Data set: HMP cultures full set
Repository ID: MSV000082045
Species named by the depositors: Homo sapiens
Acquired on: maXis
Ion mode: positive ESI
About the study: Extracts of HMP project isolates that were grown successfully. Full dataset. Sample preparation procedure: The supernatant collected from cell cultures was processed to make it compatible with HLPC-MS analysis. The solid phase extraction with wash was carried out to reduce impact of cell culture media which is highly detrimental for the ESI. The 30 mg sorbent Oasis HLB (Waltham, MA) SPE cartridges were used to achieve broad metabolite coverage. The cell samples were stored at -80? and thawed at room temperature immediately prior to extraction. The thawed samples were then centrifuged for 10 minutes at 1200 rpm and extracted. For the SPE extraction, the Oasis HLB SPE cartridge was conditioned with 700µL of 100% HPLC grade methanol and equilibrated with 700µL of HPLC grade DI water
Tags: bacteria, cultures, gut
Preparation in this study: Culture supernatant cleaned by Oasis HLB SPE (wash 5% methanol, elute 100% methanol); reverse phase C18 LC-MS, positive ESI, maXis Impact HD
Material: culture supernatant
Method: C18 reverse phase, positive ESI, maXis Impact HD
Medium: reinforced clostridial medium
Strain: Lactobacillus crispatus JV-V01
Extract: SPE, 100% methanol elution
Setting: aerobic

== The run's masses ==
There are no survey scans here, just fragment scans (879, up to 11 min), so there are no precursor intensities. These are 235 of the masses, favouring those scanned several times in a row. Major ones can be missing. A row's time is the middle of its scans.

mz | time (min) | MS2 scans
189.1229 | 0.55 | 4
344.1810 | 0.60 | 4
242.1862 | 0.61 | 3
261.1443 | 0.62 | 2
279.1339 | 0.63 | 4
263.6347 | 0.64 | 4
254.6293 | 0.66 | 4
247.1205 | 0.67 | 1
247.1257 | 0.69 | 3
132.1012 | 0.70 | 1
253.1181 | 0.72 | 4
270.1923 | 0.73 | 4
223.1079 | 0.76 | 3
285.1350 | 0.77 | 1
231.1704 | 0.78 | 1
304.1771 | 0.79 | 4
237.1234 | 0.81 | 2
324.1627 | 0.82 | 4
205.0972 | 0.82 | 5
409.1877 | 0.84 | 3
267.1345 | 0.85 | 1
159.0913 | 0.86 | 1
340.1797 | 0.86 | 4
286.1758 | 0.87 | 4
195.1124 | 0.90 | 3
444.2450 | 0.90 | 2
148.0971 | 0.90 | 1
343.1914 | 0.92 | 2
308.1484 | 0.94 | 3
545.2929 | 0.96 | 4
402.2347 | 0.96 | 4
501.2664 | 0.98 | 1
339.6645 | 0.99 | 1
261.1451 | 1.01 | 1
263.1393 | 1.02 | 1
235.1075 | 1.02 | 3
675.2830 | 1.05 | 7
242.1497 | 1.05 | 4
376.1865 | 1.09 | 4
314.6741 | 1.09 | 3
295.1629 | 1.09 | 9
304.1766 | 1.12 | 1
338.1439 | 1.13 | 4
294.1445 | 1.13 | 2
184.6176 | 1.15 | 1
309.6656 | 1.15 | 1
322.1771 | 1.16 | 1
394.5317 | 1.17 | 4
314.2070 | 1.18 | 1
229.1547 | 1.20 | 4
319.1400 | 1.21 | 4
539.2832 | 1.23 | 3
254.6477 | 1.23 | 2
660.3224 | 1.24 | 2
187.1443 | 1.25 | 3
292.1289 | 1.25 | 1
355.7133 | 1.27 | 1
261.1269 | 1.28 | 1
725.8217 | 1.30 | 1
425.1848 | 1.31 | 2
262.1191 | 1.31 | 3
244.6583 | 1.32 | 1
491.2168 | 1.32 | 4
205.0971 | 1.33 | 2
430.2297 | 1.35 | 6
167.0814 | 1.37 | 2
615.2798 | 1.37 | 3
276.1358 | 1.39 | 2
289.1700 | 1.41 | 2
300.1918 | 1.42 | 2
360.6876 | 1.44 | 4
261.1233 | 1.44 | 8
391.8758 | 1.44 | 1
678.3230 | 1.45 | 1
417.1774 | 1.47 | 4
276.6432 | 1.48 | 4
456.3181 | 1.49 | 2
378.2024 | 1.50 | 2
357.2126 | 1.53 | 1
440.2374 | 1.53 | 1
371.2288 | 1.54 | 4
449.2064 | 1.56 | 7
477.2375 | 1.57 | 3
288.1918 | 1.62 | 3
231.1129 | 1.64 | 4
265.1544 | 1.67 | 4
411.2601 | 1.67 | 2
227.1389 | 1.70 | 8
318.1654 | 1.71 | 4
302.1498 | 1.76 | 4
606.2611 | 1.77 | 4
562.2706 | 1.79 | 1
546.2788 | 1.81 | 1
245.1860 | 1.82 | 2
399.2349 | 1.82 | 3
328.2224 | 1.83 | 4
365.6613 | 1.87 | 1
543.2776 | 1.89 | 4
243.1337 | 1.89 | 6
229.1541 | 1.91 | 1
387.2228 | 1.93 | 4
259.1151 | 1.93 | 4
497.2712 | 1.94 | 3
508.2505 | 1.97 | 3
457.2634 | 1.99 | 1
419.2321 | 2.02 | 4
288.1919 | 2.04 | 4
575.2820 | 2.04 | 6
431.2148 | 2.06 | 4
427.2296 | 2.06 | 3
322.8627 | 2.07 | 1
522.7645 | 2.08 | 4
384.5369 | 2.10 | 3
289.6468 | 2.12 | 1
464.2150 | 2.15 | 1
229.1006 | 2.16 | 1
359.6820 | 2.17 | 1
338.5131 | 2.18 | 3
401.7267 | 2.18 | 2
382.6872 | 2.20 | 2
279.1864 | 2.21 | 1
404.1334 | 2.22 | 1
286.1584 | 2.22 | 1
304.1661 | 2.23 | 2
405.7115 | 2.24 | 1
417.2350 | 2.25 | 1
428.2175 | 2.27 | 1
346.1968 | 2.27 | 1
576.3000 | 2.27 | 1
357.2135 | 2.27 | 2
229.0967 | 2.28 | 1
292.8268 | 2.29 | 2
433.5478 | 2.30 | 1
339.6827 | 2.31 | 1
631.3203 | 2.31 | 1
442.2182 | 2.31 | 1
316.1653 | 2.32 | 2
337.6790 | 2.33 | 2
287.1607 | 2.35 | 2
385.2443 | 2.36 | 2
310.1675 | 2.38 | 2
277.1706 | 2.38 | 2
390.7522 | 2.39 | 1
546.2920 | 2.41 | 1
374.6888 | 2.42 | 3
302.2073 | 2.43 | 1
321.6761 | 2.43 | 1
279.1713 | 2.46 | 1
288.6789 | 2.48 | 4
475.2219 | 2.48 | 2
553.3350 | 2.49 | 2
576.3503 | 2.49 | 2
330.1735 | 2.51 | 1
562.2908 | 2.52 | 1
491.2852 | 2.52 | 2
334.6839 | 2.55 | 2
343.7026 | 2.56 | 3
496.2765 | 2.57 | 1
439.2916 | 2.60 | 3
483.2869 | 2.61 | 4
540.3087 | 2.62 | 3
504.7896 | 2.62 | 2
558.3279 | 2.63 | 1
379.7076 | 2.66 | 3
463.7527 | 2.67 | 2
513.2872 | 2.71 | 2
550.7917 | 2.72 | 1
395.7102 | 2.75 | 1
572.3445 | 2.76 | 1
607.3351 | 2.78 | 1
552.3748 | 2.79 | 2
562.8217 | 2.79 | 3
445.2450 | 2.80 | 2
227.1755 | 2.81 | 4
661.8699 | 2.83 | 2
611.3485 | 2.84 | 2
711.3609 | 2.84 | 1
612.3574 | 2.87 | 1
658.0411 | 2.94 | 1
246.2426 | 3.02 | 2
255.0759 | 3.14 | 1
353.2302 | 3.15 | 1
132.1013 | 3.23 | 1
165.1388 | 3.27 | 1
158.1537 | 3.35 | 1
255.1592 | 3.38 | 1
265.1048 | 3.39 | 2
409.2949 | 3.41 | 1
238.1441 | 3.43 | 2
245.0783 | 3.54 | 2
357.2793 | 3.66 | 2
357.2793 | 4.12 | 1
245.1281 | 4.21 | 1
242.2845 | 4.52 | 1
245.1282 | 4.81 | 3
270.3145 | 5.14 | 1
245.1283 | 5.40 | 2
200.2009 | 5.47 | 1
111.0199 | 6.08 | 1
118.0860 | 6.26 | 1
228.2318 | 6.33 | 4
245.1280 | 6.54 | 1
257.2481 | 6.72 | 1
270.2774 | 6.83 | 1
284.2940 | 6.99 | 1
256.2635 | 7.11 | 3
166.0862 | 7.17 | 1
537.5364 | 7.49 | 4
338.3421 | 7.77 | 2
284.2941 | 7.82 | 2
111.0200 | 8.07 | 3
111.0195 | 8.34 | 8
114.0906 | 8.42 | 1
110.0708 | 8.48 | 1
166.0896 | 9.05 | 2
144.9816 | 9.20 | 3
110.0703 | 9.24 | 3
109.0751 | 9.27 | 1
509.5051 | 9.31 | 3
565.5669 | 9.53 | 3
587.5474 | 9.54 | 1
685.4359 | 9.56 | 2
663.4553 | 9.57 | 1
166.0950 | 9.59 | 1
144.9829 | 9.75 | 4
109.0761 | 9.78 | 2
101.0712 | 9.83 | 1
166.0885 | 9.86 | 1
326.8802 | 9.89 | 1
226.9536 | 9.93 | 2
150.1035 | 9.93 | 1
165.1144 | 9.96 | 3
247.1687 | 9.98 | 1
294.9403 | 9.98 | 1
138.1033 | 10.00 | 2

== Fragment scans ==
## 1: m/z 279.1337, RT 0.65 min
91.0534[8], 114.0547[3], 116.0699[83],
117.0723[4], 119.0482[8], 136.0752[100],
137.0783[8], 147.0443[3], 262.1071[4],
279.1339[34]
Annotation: Level 2: tyrosyl-proline | C14H18N2O4 | [M+H]+ | NC(Cc1ccc(O)cc1)C(=O)N1CCCC1C(=O)O.
Peak assignments:
279.1339: C14H19N2O4+ precursor
262.1071: C14H16NO4+ (NH3 lost)
147.0443: C9H7O2+
136.0752: C8H10NO+ tyrosine immonium
119.0482: C8H7O+
116.0699: C5H10NO2+ (piece *N1CCCC1C(=O)O)
114.0547: C5H8NO2+ (piece *N1CCCC1C(=O)O)
91.0534: C7H7+ benzyl/tropylium

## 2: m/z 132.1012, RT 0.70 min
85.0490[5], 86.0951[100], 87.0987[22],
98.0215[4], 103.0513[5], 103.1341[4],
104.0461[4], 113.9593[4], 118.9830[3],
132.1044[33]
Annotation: Tentatively Leucine, CC(C)CC(N)C(=O)O or a related isomer (C6H13NO2, [M+H]+). This scan alone may not settle the call. (p = 0.51).
Peak assignments:
86.0951: C5H12N+ (CH2O2 lost)

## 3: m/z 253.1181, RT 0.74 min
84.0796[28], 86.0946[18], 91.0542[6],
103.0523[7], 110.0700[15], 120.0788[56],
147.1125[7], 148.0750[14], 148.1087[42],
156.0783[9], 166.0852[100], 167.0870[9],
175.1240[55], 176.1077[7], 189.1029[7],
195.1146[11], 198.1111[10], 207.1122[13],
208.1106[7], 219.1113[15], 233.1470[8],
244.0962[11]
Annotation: Likely Ser-phe, NC(CO)C(=O)NC(Cc1ccccc1)C(=O)O or a close isomer (C12H16N2O4, [M+H]+). (p = 0.81). Class: Carboxylic acids and derivatives.
Structure candidates for C12H16N2O4 [M+H]+, most likely first:
Ser-phe, NC(CO)C(=O)NC(Cc1ccccc1)C(=O)O (50%)
H-Phe-Ser-OH, NC(Cc1ccccc1)C(=O)NC(CO)C(=O)O (5%)
other (45%)
Peak assignments:
207.1122: C11H15N2O2+ (CH2O2 lost)
198.1111: C10H16NO3+ (C2HNO lost)
189.1029: C11H13N2O+ (CH2O2 + H2O lost)
166.0852: C9H12NO2+ (C3H5NO2 lost)
148.0750: C9H10NO+
91.0542: C7H7+
84.0796: C5H10N+

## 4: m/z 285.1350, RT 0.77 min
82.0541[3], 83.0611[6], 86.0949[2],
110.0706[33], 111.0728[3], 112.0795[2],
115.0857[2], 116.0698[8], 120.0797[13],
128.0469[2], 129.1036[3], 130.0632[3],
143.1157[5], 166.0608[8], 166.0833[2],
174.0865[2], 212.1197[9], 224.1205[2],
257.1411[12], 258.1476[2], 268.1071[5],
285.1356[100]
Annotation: Tentatively CYCLO(-HIS-PHE), O=C1NC(Cc2cnc[nH]2)C(=O)NC1Cc1ccccc1 or a related isomer (C15H16N4O2, [M+H]+). (p = 0.61).
Peak assignments:
268.1071: C15H14N3O2+ (NH3 lost)
166.0608: C7H8N3O2+
116.0698: C5H10NO2+
115.0857: C5H11N2O+
110.0706: C5H8N3+
86.0949: C5H12N+
83.0611: C4H7N2+

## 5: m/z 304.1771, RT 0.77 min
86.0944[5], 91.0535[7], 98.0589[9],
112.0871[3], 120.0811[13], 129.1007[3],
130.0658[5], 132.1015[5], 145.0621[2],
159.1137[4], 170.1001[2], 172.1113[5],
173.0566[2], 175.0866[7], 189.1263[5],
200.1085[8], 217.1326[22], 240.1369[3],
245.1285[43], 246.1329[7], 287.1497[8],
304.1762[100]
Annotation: Likely N=C(N)NCCCC1NC(=O)C(Cc2ccccc2)NC1=O or a close isomer (C15H21N5O2, [M+H]+). (p = 0.76). Class: Carboxylic acids and derivatives.
Peak assignments:
304.1762: C15H22N5O2+ precursor
287.1497: C15H19N4O2+ (NH3 lost)
245.1285: C14H17N2O2+ (CH5N3 lost)
217.1326: C13H17N2O+ (C2H5N3O lost)
175.0866: C10H11N2O+
172.1113: C12H14N+
132.1015: C6H14NO2+
130.0658: C9H8N+
112.0871: C5H10N3+
98.0589: C5H8NO+
91.0535: C7H7+

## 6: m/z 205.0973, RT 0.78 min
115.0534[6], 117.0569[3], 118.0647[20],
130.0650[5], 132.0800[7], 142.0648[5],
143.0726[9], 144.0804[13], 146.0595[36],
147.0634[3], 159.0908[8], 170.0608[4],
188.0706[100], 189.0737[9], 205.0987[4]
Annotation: [M+H]+ of Tryptophan (C11H12N2O2); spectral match. NC(Cc1c[nH]c2ccccc12)C(=O)O Ambiguous: O=C(O)CNCc1c[nH]c2ccccc12 fits too.
Peak assignments:
205.0987: C11H13N2O2+ precursor
188.0706: C11H10NO2+ (NH3 lost)
159.0908: C10H11N2+ (CH2O2 lost)
146.0595: C9H8NO+ (C2H5NO lost)
144.0804: C10H10N+ (CH3NO2 lost)
142.0648: C10H8N+ (CH5NO2 lost)
132.0800: C9H10N+ (C2H3NO2 lost)
130.0650: C9H8N+ (C2H5NO2 lost)
118.0647: C8H8N+ (C3H5NO2 lost)
115.0534: C9H7+ (C2H6N2O2 lost)

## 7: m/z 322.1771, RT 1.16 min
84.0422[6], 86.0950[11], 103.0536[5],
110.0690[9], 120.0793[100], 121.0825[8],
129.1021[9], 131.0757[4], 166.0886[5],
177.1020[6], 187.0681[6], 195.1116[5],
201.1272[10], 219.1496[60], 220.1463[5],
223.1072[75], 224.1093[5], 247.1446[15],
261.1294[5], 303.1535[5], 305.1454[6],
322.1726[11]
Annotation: Likely Val-Phe-Gly, CC(C)C(N)C(=O)NC(Cc1ccccc1)C(=O)NCC(=O)O or a close isomer (C16H23N3O4, [M+H]+). (p = 0.76).
Peak assignments:
322.1726: C16H24N3O4+ precursor
247.1446: C14H19N2O2+ (C2H5NO2 lost)
223.1072: C11H15N2O3+ (C5H9NO lost)
219.1496: C13H19N2O+
201.1272: C14H17O+
195.1116: C10H15N2O2+
177.1020: C10H13N2O+
129.1021: C6H13N2O+
103.0536: C8H7+
86.0950: C5H12N+

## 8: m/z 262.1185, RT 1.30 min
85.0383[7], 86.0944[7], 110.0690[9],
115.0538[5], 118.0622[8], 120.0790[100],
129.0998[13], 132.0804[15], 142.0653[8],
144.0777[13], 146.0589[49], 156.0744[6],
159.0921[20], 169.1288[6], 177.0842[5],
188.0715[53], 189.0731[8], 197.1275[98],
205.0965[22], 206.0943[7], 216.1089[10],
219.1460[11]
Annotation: Tentatively Glycyl-tryptophan, NCC(=O)NC(Cc1c[nH]c2ccccc12)C(=O)O or a related isomer (C13H15N3O3, [M+H]+). (p = 0.70).
Peak assignments:
205.0965: C11H13N2O2+ (C2H3NO lost)
159.0921: C10H11N2+
146.0589: C9H8NO+
142.0653: C10H8N+
132.0804: C9H10N+
115.0538: C9H7+
85.0383: C3H5N2O+

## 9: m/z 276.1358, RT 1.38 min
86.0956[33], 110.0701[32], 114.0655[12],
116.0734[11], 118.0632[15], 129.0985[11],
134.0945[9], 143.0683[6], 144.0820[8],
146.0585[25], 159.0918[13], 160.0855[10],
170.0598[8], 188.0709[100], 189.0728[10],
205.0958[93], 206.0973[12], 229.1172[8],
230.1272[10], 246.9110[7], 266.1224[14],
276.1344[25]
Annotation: Tentatively Alanyl-tryptophan, CC(N)C(=O)NC(Cc1c[nH]c2ccccc12)C(=O)O or a related isomer (C14H17N3O3, [M+H]+). (p = 0.68).
Peak assignments:
276.1344: C14H18N3O3+ precursor
230.1272: C13H16N3O+ (CH2O2 lost)
205.0958: C11H13N2O2+ (C3H5NO lost)
188.0709: C11H10NO2+ (C3H8N2O lost)
170.0598: C11H8NO+
160.0855: C9H10N3+
159.0918: C10H11N2+
146.0585: C9H8NO+
114.0655: C4H8N3O+
110.0701: C5H8N3+
86.0956: C5H12N+

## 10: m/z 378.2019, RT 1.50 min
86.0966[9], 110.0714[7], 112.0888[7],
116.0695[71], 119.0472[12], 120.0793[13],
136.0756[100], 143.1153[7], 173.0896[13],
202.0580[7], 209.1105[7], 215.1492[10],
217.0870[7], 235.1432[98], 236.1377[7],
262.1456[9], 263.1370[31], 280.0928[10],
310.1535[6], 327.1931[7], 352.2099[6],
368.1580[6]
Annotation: Tentatively Tyr-Val-Pro, CC(C)C(NC(=O)C(N)Cc1ccc(O)cc1)C(=O)N1CCCC1C(=O)O or a related isomer (C19H27N3O5, [M+H]+). (p = 0.63).
Peak assignments:
310.1535: C18H20N3O2+
280.0928: C12H14N3O5+ (C7H14 lost)
263.1370: C14H19N2O3+
236.1377: C12H18N3O2+
235.1432: C13H19N2O2+
136.0756: C8H10NO+
119.0472: C6H5N3+•
116.0695: C5H10NO2+
110.0714: C5H8N3+
86.0966: C5H12N+

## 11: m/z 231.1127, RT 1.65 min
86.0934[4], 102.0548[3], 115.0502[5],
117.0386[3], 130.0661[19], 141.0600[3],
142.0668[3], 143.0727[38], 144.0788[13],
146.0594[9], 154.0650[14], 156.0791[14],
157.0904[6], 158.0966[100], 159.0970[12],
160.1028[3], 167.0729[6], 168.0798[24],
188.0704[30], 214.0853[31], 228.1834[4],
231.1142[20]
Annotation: Level 2: Tetrahydroharman-3-carboxylic acid | C13H14N2O2 | [M+H]+ | CC1NC(C(=O)O)Cc2c1[nH]c1ccccc21.
Peak assignments:
231.1142: C13H15N2O2+ precursor
214.0853: C13H12NO2+ (NH3 lost)
188.0704: C11H10NO2+ (C2H5N lost)
168.0798: C12H10N+ (CH5NO2 lost)
158.0966: C11H12N+ (C2H3NO2 lost)
156.0791: C11H10N+ (C2H5NO2 lost)
154.0650: C11H8N+ (C2H7NO2 lost)
146.0594: C9H8NO+ (C4H7NO lost)
143.0727: C10H9N+•
115.0502: C4H7N2O2+
102.0548: C4H8NO2+

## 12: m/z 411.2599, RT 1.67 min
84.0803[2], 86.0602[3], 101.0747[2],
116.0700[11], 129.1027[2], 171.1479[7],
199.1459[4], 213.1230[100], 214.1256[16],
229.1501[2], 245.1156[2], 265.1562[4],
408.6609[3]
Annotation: Likely CC(C)C(N)C(=O)NC(C(=O)N1CCCC1C(=O)N1CCCC1C(=O)O)C(C)C or a close isomer (C20H34N4O5, [M+H]+). (p = 0.76).
Peak assignments:
213.1230: C10H17N2O3+
171.1479: C9H19N2O+
116.0700: C5H10NO2+

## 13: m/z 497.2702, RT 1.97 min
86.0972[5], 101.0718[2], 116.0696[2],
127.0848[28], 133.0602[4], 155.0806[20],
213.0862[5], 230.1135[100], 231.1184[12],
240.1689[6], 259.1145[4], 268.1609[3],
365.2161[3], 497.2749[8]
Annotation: Tentatively CCC(C)C(NC(=O)C1CCCN1C(=O)CN)C(=O)N1CCCC1C(=O)NC(CC(N)=O)C(=O)O or a related isomer (C22H36N6O7, [M+H]+). (p = 0.52). Class: Polypeptides.
Peak assignments:
497.2749: C22H37N6O7+ precursor
240.1689: C12H22N3O2+
230.1135: C9H16N3O4+
155.0806: C7H11N2O2+
133.0602: C4H9N2O3+
86.0972: C5H12N+

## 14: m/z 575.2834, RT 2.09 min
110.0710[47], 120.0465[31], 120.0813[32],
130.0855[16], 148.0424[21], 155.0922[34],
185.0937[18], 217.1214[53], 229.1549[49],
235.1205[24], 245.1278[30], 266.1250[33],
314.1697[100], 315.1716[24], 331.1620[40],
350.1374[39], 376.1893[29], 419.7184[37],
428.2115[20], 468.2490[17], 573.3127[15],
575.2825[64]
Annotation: Tentatively NC(=O)CCC(NC(=O)C1CCCN1C(=O)C1CCCN1C(=O)C(N)Cc1ccccc1)C(=O)NC(CO)C(=O)O or a related isomer (C27H38N6O8, [M+H]+). This scan alone may not settle the call. (p = 0.70).
Peak assignments:
575.2825: C27H39N6O8+ precursor
468.2490: C26H34N3O5+
428.2115: C18H30N5O7+
376.1893: C24H26NO3+
350.1374: C21H20NO4+
314.1697: C14H24N3O5+
245.1278: C14H17N2O2+
235.1205: C16H15N2+
229.1549: C11H21N2O3+
217.1214: C14H17O2+
185.0937: C11H11N3+•
155.0922: C6H11N4O+
130.0855: C6H12NO2+
110.0710: C5H8N3+

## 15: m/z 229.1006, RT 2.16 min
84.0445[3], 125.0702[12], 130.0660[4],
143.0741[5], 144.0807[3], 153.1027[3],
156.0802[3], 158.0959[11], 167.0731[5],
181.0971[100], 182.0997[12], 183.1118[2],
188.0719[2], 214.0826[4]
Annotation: Tentatively cyclo(methionylpropyl), CSCCC1NC(=O)C2CCCN2C1=O or a related isomer (C10H16N2O2S, [M+H]+). (p = 0.62).
Peak assignments:
181.0971: C9H13N2O2+ (CH4S lost)
125.0702: C6H9N2O+

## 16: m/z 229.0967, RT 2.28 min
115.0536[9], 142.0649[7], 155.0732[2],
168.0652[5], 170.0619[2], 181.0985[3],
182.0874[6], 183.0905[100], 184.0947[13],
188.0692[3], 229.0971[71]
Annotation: [M+H]+ of C13H12N2O2; best candidate, uncertain: CC1=NC(C(=O)O)Cc2c1[nH]c1ccccc21. This scan alone may not settle the call. (p = 0.56).
Structure candidates for C13H12N2O2 [M+H]+, most likely first:
CC1=NC(C(=O)O)Cc2c1[nH]c1ccccc21 (56%)
other (44%)
Peak assignments:
229.0971: C13H13N2O2+ precursor
183.0905: C12H11N2+ (CH2O2 lost)
142.0649: C10H8N+ (C3H5NO2 lost)
115.0536: C9H7+

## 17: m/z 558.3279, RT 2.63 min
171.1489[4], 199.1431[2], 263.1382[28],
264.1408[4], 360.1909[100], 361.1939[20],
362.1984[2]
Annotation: Likely CC(C)C(N)C(=O)NC(C(=O)N1CCCC1C(=O)N1CCCC1C(=O)NC(Cc1ccccc1)C(=O)O)C(C)C or a close isomer (C29H43N5O6, [M+H]+). (p = 0.78).
Peak assignments:
360.1909: C19H26N3O4+
263.1382: C14H19N2O3+
171.1489: C9H19N2O+

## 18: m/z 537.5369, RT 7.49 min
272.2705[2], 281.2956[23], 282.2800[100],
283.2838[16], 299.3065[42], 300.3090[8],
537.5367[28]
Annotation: Tentatively N-[2-(hexadecanoylamino)ethyl]hexadecanamide, CCCCCCCCCCCCCCCC(=O)NCCNC(=O)CCCCCCCCCCCCCCC or a related isomer (C34H68N2O2, [M+H]+). (p = 0.68).
Peak assignments:
537.5367: C34H69N2O2+ precursor
299.3065: C18H39N2O+
282.2800: C18H36NO+
281.2956: C18H37N2+

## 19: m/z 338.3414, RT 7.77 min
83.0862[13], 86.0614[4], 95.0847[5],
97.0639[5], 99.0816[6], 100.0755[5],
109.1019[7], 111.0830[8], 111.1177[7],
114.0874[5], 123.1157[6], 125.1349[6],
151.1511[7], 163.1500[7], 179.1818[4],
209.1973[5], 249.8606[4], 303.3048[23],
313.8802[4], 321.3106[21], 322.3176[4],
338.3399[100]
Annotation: Likely the lipid FA 22:1 amide (C22H43NO, [M+H]+).

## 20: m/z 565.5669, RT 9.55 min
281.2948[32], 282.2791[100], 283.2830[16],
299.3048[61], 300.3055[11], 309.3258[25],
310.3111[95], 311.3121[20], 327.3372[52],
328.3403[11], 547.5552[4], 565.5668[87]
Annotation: Likely N-[2-(hexadecanoylamino)ethyl]octadecanamide, CCCCCCCCCCCCCCCCCC(=O)NCCNC(=O)CCCCCCCCCCCCCCC or a close isomer (C36H72N2O2, [M+H]+). (p = 0.73).
Peak assignments:
565.5668: C36H73N2O2+ precursor
547.5552: C36H71N2O+ (H2O lost)
327.3372: C20H43N2O+
310.3111: C20H40NO+
309.3258: C20H41N2+
299.3048: C18H39N2O+
282.2791: C18H36NO+
281.2948: C18H37N2+

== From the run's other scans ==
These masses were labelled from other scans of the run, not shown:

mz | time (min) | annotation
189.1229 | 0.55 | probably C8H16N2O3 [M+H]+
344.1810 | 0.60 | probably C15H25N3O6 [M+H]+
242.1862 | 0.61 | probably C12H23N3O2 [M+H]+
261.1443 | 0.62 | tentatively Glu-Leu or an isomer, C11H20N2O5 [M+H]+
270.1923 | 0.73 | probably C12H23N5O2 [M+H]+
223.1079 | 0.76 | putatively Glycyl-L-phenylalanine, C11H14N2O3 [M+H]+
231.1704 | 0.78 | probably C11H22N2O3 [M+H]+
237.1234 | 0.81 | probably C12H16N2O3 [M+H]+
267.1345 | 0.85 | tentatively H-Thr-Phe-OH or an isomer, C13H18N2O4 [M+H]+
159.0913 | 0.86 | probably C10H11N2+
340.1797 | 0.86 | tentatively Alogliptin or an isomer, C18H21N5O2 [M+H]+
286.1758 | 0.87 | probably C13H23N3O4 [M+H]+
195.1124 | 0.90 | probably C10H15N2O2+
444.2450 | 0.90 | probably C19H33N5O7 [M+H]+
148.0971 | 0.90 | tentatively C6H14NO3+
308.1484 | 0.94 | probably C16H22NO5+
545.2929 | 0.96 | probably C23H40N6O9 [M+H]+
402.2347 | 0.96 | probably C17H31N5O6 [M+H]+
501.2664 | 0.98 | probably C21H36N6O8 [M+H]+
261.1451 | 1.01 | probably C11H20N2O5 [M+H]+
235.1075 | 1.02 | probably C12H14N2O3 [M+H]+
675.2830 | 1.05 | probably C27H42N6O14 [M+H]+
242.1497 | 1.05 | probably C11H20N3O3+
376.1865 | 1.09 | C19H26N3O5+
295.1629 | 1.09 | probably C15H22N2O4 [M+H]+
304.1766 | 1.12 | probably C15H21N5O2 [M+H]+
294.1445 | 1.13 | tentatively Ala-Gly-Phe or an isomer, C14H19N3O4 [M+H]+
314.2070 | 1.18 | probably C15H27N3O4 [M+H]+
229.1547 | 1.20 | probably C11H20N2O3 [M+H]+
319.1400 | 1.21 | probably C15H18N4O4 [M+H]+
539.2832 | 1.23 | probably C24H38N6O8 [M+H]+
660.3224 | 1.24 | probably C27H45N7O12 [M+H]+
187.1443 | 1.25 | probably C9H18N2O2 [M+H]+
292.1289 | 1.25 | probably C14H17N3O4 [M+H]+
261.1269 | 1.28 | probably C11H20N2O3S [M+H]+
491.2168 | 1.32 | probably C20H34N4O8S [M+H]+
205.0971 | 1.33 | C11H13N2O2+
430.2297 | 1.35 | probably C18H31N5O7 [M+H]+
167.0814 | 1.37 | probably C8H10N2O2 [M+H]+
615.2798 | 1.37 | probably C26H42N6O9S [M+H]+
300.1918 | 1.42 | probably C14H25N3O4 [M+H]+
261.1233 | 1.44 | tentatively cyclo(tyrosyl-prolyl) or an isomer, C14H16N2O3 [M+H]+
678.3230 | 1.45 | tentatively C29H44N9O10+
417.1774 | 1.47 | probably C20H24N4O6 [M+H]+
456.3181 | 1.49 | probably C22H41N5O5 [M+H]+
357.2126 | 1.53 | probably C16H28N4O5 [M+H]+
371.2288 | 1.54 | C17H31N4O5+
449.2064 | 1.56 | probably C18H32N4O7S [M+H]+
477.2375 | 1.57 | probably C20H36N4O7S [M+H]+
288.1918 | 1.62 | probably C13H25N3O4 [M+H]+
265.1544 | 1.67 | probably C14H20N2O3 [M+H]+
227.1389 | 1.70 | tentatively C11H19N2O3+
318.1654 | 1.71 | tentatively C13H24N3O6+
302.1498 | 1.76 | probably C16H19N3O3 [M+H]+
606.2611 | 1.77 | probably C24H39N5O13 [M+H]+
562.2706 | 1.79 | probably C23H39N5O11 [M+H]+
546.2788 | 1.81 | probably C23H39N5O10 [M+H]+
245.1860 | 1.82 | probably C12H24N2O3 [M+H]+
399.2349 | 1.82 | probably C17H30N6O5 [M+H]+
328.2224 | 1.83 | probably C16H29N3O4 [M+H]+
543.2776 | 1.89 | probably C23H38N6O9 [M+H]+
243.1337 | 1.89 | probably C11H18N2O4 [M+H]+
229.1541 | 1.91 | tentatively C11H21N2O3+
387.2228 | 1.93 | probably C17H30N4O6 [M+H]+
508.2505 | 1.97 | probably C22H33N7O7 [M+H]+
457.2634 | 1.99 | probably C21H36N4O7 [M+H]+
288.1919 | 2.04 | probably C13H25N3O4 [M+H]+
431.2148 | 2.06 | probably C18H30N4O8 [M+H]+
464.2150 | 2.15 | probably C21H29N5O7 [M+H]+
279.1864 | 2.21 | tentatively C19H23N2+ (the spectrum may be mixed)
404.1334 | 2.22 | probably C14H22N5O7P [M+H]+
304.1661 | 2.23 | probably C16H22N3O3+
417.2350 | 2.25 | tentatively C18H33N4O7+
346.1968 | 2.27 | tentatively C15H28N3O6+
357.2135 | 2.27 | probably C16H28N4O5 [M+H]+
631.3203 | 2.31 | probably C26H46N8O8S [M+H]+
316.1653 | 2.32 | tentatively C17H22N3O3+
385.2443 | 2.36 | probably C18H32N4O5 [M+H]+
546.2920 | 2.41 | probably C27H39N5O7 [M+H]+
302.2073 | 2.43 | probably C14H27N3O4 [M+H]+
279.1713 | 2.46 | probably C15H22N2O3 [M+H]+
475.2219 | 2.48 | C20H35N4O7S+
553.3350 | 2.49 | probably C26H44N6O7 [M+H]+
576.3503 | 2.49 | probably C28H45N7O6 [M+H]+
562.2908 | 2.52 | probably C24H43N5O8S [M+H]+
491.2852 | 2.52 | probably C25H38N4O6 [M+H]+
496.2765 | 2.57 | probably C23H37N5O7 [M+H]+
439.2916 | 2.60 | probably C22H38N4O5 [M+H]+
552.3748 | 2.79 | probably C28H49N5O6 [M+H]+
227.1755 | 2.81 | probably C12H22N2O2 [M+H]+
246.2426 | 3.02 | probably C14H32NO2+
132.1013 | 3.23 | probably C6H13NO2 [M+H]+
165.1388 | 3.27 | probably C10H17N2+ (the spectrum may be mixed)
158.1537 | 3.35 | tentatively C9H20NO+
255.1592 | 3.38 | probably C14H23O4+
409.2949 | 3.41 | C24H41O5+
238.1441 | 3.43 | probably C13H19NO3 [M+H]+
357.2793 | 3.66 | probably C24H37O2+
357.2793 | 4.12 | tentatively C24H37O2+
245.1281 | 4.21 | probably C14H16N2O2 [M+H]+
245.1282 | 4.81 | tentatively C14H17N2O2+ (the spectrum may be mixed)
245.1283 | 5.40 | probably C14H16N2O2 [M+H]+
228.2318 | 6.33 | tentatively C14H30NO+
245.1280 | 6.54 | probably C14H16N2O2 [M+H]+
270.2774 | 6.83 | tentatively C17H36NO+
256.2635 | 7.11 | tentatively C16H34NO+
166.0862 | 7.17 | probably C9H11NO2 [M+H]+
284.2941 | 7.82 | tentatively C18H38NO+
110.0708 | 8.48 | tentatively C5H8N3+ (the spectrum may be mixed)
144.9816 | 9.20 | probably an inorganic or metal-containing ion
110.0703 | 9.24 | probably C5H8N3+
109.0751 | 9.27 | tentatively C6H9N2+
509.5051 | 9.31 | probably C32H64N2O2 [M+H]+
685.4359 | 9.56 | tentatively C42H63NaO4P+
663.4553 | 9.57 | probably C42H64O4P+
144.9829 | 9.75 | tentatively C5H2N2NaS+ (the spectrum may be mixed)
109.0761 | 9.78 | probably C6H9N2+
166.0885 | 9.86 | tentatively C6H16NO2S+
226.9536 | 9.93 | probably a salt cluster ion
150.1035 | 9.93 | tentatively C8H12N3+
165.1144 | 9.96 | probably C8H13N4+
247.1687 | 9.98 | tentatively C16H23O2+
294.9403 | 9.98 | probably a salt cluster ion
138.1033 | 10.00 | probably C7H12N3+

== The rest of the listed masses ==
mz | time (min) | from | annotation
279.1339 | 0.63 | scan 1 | putatively tyrosyl-proline, C14H18N2O4 [M+H]+
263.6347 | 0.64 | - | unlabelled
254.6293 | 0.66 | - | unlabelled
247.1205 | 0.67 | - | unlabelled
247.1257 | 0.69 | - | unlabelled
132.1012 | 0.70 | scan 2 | tentatively Leucine or an isomer, C6H13NO2 [M+H]+
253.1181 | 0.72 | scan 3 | likely Ser-phe or an isomer, C12H16N2O4 [M+H]+
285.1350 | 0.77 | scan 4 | tentatively CYCLO(-HIS-PHE) or an isomer, C15H16N4O2 [M+H]+
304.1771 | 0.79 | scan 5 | likely N=C(N)NCCCC1NC(=O)C(Cc2ccccc2)NC1=O or an isomer, C15H21N5O2 [M+H]+
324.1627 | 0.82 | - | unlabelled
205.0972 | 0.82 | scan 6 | putatively Tryptophan or an isomer, C11H12N2O2 [M+H]+
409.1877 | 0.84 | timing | probably [2M+H]+ of the molecule that gives 205.0972 (putatively Tryptophan or an isomer)
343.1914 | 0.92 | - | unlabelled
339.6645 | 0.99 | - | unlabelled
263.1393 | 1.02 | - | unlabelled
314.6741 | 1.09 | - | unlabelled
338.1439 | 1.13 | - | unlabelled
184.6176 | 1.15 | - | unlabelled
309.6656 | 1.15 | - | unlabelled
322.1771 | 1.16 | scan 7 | likely Val-Phe-Gly or an isomer, C16H23N3O4 [M+H]+
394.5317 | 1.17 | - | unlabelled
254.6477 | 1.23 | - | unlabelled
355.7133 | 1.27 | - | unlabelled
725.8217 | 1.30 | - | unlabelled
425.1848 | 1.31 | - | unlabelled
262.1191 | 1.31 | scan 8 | tentatively Glycyl-tryptophan or an isomer, C13H15N3O3 [M+H]+
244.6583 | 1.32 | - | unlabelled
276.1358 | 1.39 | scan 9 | tentatively Alanyl-tryptophan or an isomer, C14H17N3O3 [M+H]+
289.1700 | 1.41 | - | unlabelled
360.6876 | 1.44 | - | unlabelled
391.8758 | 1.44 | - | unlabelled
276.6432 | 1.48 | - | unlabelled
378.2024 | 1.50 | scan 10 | tentatively Tyr-Val-Pro or an isomer, C19H27N3O5 [M+H]+
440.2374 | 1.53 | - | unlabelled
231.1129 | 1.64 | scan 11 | putatively Tetrahydroharman-3-carboxylic acid, C13H14N2O2 [M+H]+
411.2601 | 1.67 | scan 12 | likely CC(C)C(N)C(=O)NC(C(=O)N1CCCC1C(=O)N1CCCC1C(=O)O)C(C)C or an isomer, C20H34N4O5 [M+H]+
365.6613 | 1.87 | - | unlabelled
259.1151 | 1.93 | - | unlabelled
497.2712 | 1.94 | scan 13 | tentatively CCC(C)C(NC(=O)C1CCCN1C(=O)CN)C(=O)N1CCCC1C(=O)NC(CC(N)=O)C(=O)O or an isomer, C22H36N6O7 [M+H]+
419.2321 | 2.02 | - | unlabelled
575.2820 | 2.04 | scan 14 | tentatively NC(=O)CCC(NC(=O)C1CCCN1C(=O)C1CCCN1C(=O)C(N)Cc1ccccc1)C(=O)NC(CO)C(=O)O or an isomer, C27H38N6O8 [M+H]+
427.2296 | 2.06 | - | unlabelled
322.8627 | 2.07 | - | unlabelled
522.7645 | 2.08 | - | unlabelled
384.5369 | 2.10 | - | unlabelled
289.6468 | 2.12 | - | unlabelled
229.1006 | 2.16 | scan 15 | tentatively cyclo(methionylpropyl) or an isomer, C10H16N2O2S [M+H]+
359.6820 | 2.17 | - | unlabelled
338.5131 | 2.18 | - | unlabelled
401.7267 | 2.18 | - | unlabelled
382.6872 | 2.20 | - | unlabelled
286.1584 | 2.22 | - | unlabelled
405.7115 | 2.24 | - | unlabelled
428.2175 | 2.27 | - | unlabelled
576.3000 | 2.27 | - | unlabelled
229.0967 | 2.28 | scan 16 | tentatively CC1=NC(C(=O)O)Cc2c1[nH]c1ccccc21, C13H12N2O2 [M+H]+
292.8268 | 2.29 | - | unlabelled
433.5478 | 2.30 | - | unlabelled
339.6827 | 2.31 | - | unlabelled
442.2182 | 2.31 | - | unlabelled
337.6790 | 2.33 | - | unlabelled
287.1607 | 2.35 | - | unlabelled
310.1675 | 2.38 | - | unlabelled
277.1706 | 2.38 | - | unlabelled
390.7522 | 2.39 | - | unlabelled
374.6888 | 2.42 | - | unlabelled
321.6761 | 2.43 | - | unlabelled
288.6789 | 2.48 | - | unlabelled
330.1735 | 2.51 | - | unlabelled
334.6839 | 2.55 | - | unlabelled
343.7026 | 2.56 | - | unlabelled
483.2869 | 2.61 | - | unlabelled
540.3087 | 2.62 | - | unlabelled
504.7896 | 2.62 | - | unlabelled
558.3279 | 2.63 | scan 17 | likely CC(C)C(N)C(=O)NC(C(=O)N1CCCC1C(=O)N1CCCC1C(=O)NC(Cc1ccccc1)C(=O)O)C(C)C or an isomer, C29H43N5O6 [M+H]+
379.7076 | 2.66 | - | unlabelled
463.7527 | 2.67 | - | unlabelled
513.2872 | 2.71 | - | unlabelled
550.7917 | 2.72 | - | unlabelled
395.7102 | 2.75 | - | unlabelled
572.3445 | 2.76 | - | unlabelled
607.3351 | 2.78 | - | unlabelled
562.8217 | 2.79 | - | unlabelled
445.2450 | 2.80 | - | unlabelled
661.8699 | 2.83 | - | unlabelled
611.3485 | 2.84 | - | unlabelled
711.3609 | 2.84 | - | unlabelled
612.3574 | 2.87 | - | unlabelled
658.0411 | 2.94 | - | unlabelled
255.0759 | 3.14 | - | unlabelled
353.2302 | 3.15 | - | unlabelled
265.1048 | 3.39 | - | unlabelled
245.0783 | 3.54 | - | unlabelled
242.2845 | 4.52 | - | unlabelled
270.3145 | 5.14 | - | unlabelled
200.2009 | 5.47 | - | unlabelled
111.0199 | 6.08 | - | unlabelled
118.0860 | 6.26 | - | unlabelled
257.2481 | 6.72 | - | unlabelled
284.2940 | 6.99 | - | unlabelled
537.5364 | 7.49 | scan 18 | tentatively N-[2-(hexadecanoylamino)ethyl]hexadecanamide or an isomer, C34H68N2O2 [M+H]+, usually a lab contaminant
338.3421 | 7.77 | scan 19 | likely FA 22:1 amide, C22H43NO [M+H]+, usually a lab contaminant
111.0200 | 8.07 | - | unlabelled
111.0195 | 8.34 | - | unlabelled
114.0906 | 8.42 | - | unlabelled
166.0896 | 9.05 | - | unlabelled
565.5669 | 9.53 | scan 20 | likely N-[2-(hexadecanoylamino)ethyl]octadecanamide or an isomer, C36H72N2O2 [M+H]+, usually a lab contaminant
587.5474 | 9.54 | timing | probably [M+Na]+ of the molecule that gives 565.5669 (likely N-[2-(hexadecanoylamino)ethyl]octadecanamide or an isomer), usually a lab contaminant
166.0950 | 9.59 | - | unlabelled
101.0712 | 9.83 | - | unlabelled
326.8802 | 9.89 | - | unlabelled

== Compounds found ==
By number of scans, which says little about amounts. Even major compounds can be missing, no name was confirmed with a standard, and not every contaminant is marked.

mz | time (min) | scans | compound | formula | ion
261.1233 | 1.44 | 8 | tentatively cyclo(tyrosyl-prolyl) or an isomer | C14H16N2O3 | [M+H]+
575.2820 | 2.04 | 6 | tentatively NC(=O)CCC(NC(=O)C1CCCN1C(=O)C1CCCN1C(=O)C(N)Cc1ccccc1)C(=O)NC(CO)C(=O)O or an isomer | C27H38N6O8 | [M+H]+
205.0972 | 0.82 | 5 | putatively Tryptophan or an isomer | C11H12N2O2 | [M+H]+
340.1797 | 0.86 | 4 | tentatively Alogliptin or an isomer | C18H21N5O2 | [M+H]+
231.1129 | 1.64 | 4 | putatively Tetrahydroharman-3-carboxylic acid | C13H14N2O2 | [M+H]+
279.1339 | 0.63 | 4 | putatively tyrosyl-proline | C14H18N2O4 | [M+H]+
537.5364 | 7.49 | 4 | tentatively N-[2-(hexadecanoylamino)ethyl]hexadecanamide or an isomer, usually a lab contaminant | C34H68N2O2 | [M+H]+
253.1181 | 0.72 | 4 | likely Ser-phe or an isomer | C12H16N2O4 | [M+H]+
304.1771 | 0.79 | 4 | likely N=C(N)NCCCC1NC(=O)C(Cc2ccccc2)NC1=O or an isomer | C15H21N5O2 | [M+H]+
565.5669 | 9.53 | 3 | likely N-[2-(hexadecanoylamino)ethyl]octadecanamide or an isomer, usually a lab contaminant | C36H72N2O2 | [M+H]+
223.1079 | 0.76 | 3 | putatively Glycyl-L-phenylalanine | C11H14N2O3 | [M+H]+
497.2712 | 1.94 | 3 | tentatively CCC(C)C(NC(=O)C1CCCN1C(=O)CN)C(=O)N1CCCC1C(=O)NC(CC(N)=O)C(=O)O or an isomer | C22H36N6O7 | [M+H]+
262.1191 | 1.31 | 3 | tentatively Glycyl-tryptophan or an isomer | C13H15N3O3 | [M+H]+
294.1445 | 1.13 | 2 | tentatively Ala-Gly-Phe or an isomer | C14H19N3O4 | [M+H]+
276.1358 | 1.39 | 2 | tentatively Alanyl-tryptophan or an isomer | C14H17N3O3 | [M+H]+
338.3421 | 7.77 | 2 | likely FA 22:1 amide, usually a lab contaminant | C22H43NO | [M+H]+
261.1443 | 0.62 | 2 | tentatively Glu-Leu or an isomer | C11H20N2O5 | [M+H]+
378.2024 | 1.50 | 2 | tentatively Tyr-Val-Pro or an isomer | C19H27N3O5 | [M+H]+
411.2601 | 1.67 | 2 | likely CC(C)C(N)C(=O)NC(C(=O)N1CCCC1C(=O)N1CCCC1C(=O)O)C(C)C or an isomer | C20H34N4O5 | [M+H]+
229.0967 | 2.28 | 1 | tentatively CC1=NC(C(=O)O)Cc2c1[nH]c1ccccc21 | C13H12N2O2 | [M+H]+
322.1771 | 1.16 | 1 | likely Val-Phe-Gly or an isomer | C16H23N3O4 | [M+H]+
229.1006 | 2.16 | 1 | tentatively cyclo(methionylpropyl) or an isomer | C10H16N2O2S | [M+H]+
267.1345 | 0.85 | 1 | tentatively H-Thr-Phe-OH or an isomer | C13H18N2O4 | [M+H]+
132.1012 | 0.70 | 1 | tentatively Leucine or an isomer | C6H13NO2 | [M+H]+
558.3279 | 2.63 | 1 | likely CC(C)C(N)C(=O)NC(C(=O)N1CCCC1C(=O)N1CCCC1C(=O)NC(Cc1ccccc1)C(=O)O)C(C)C or an isomer | C29H43N5O6 | [M+H]+
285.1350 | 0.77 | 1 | tentatively CYCLO(-HIS-PHE) or an isomer | C15H16N4O2 | [M+H]+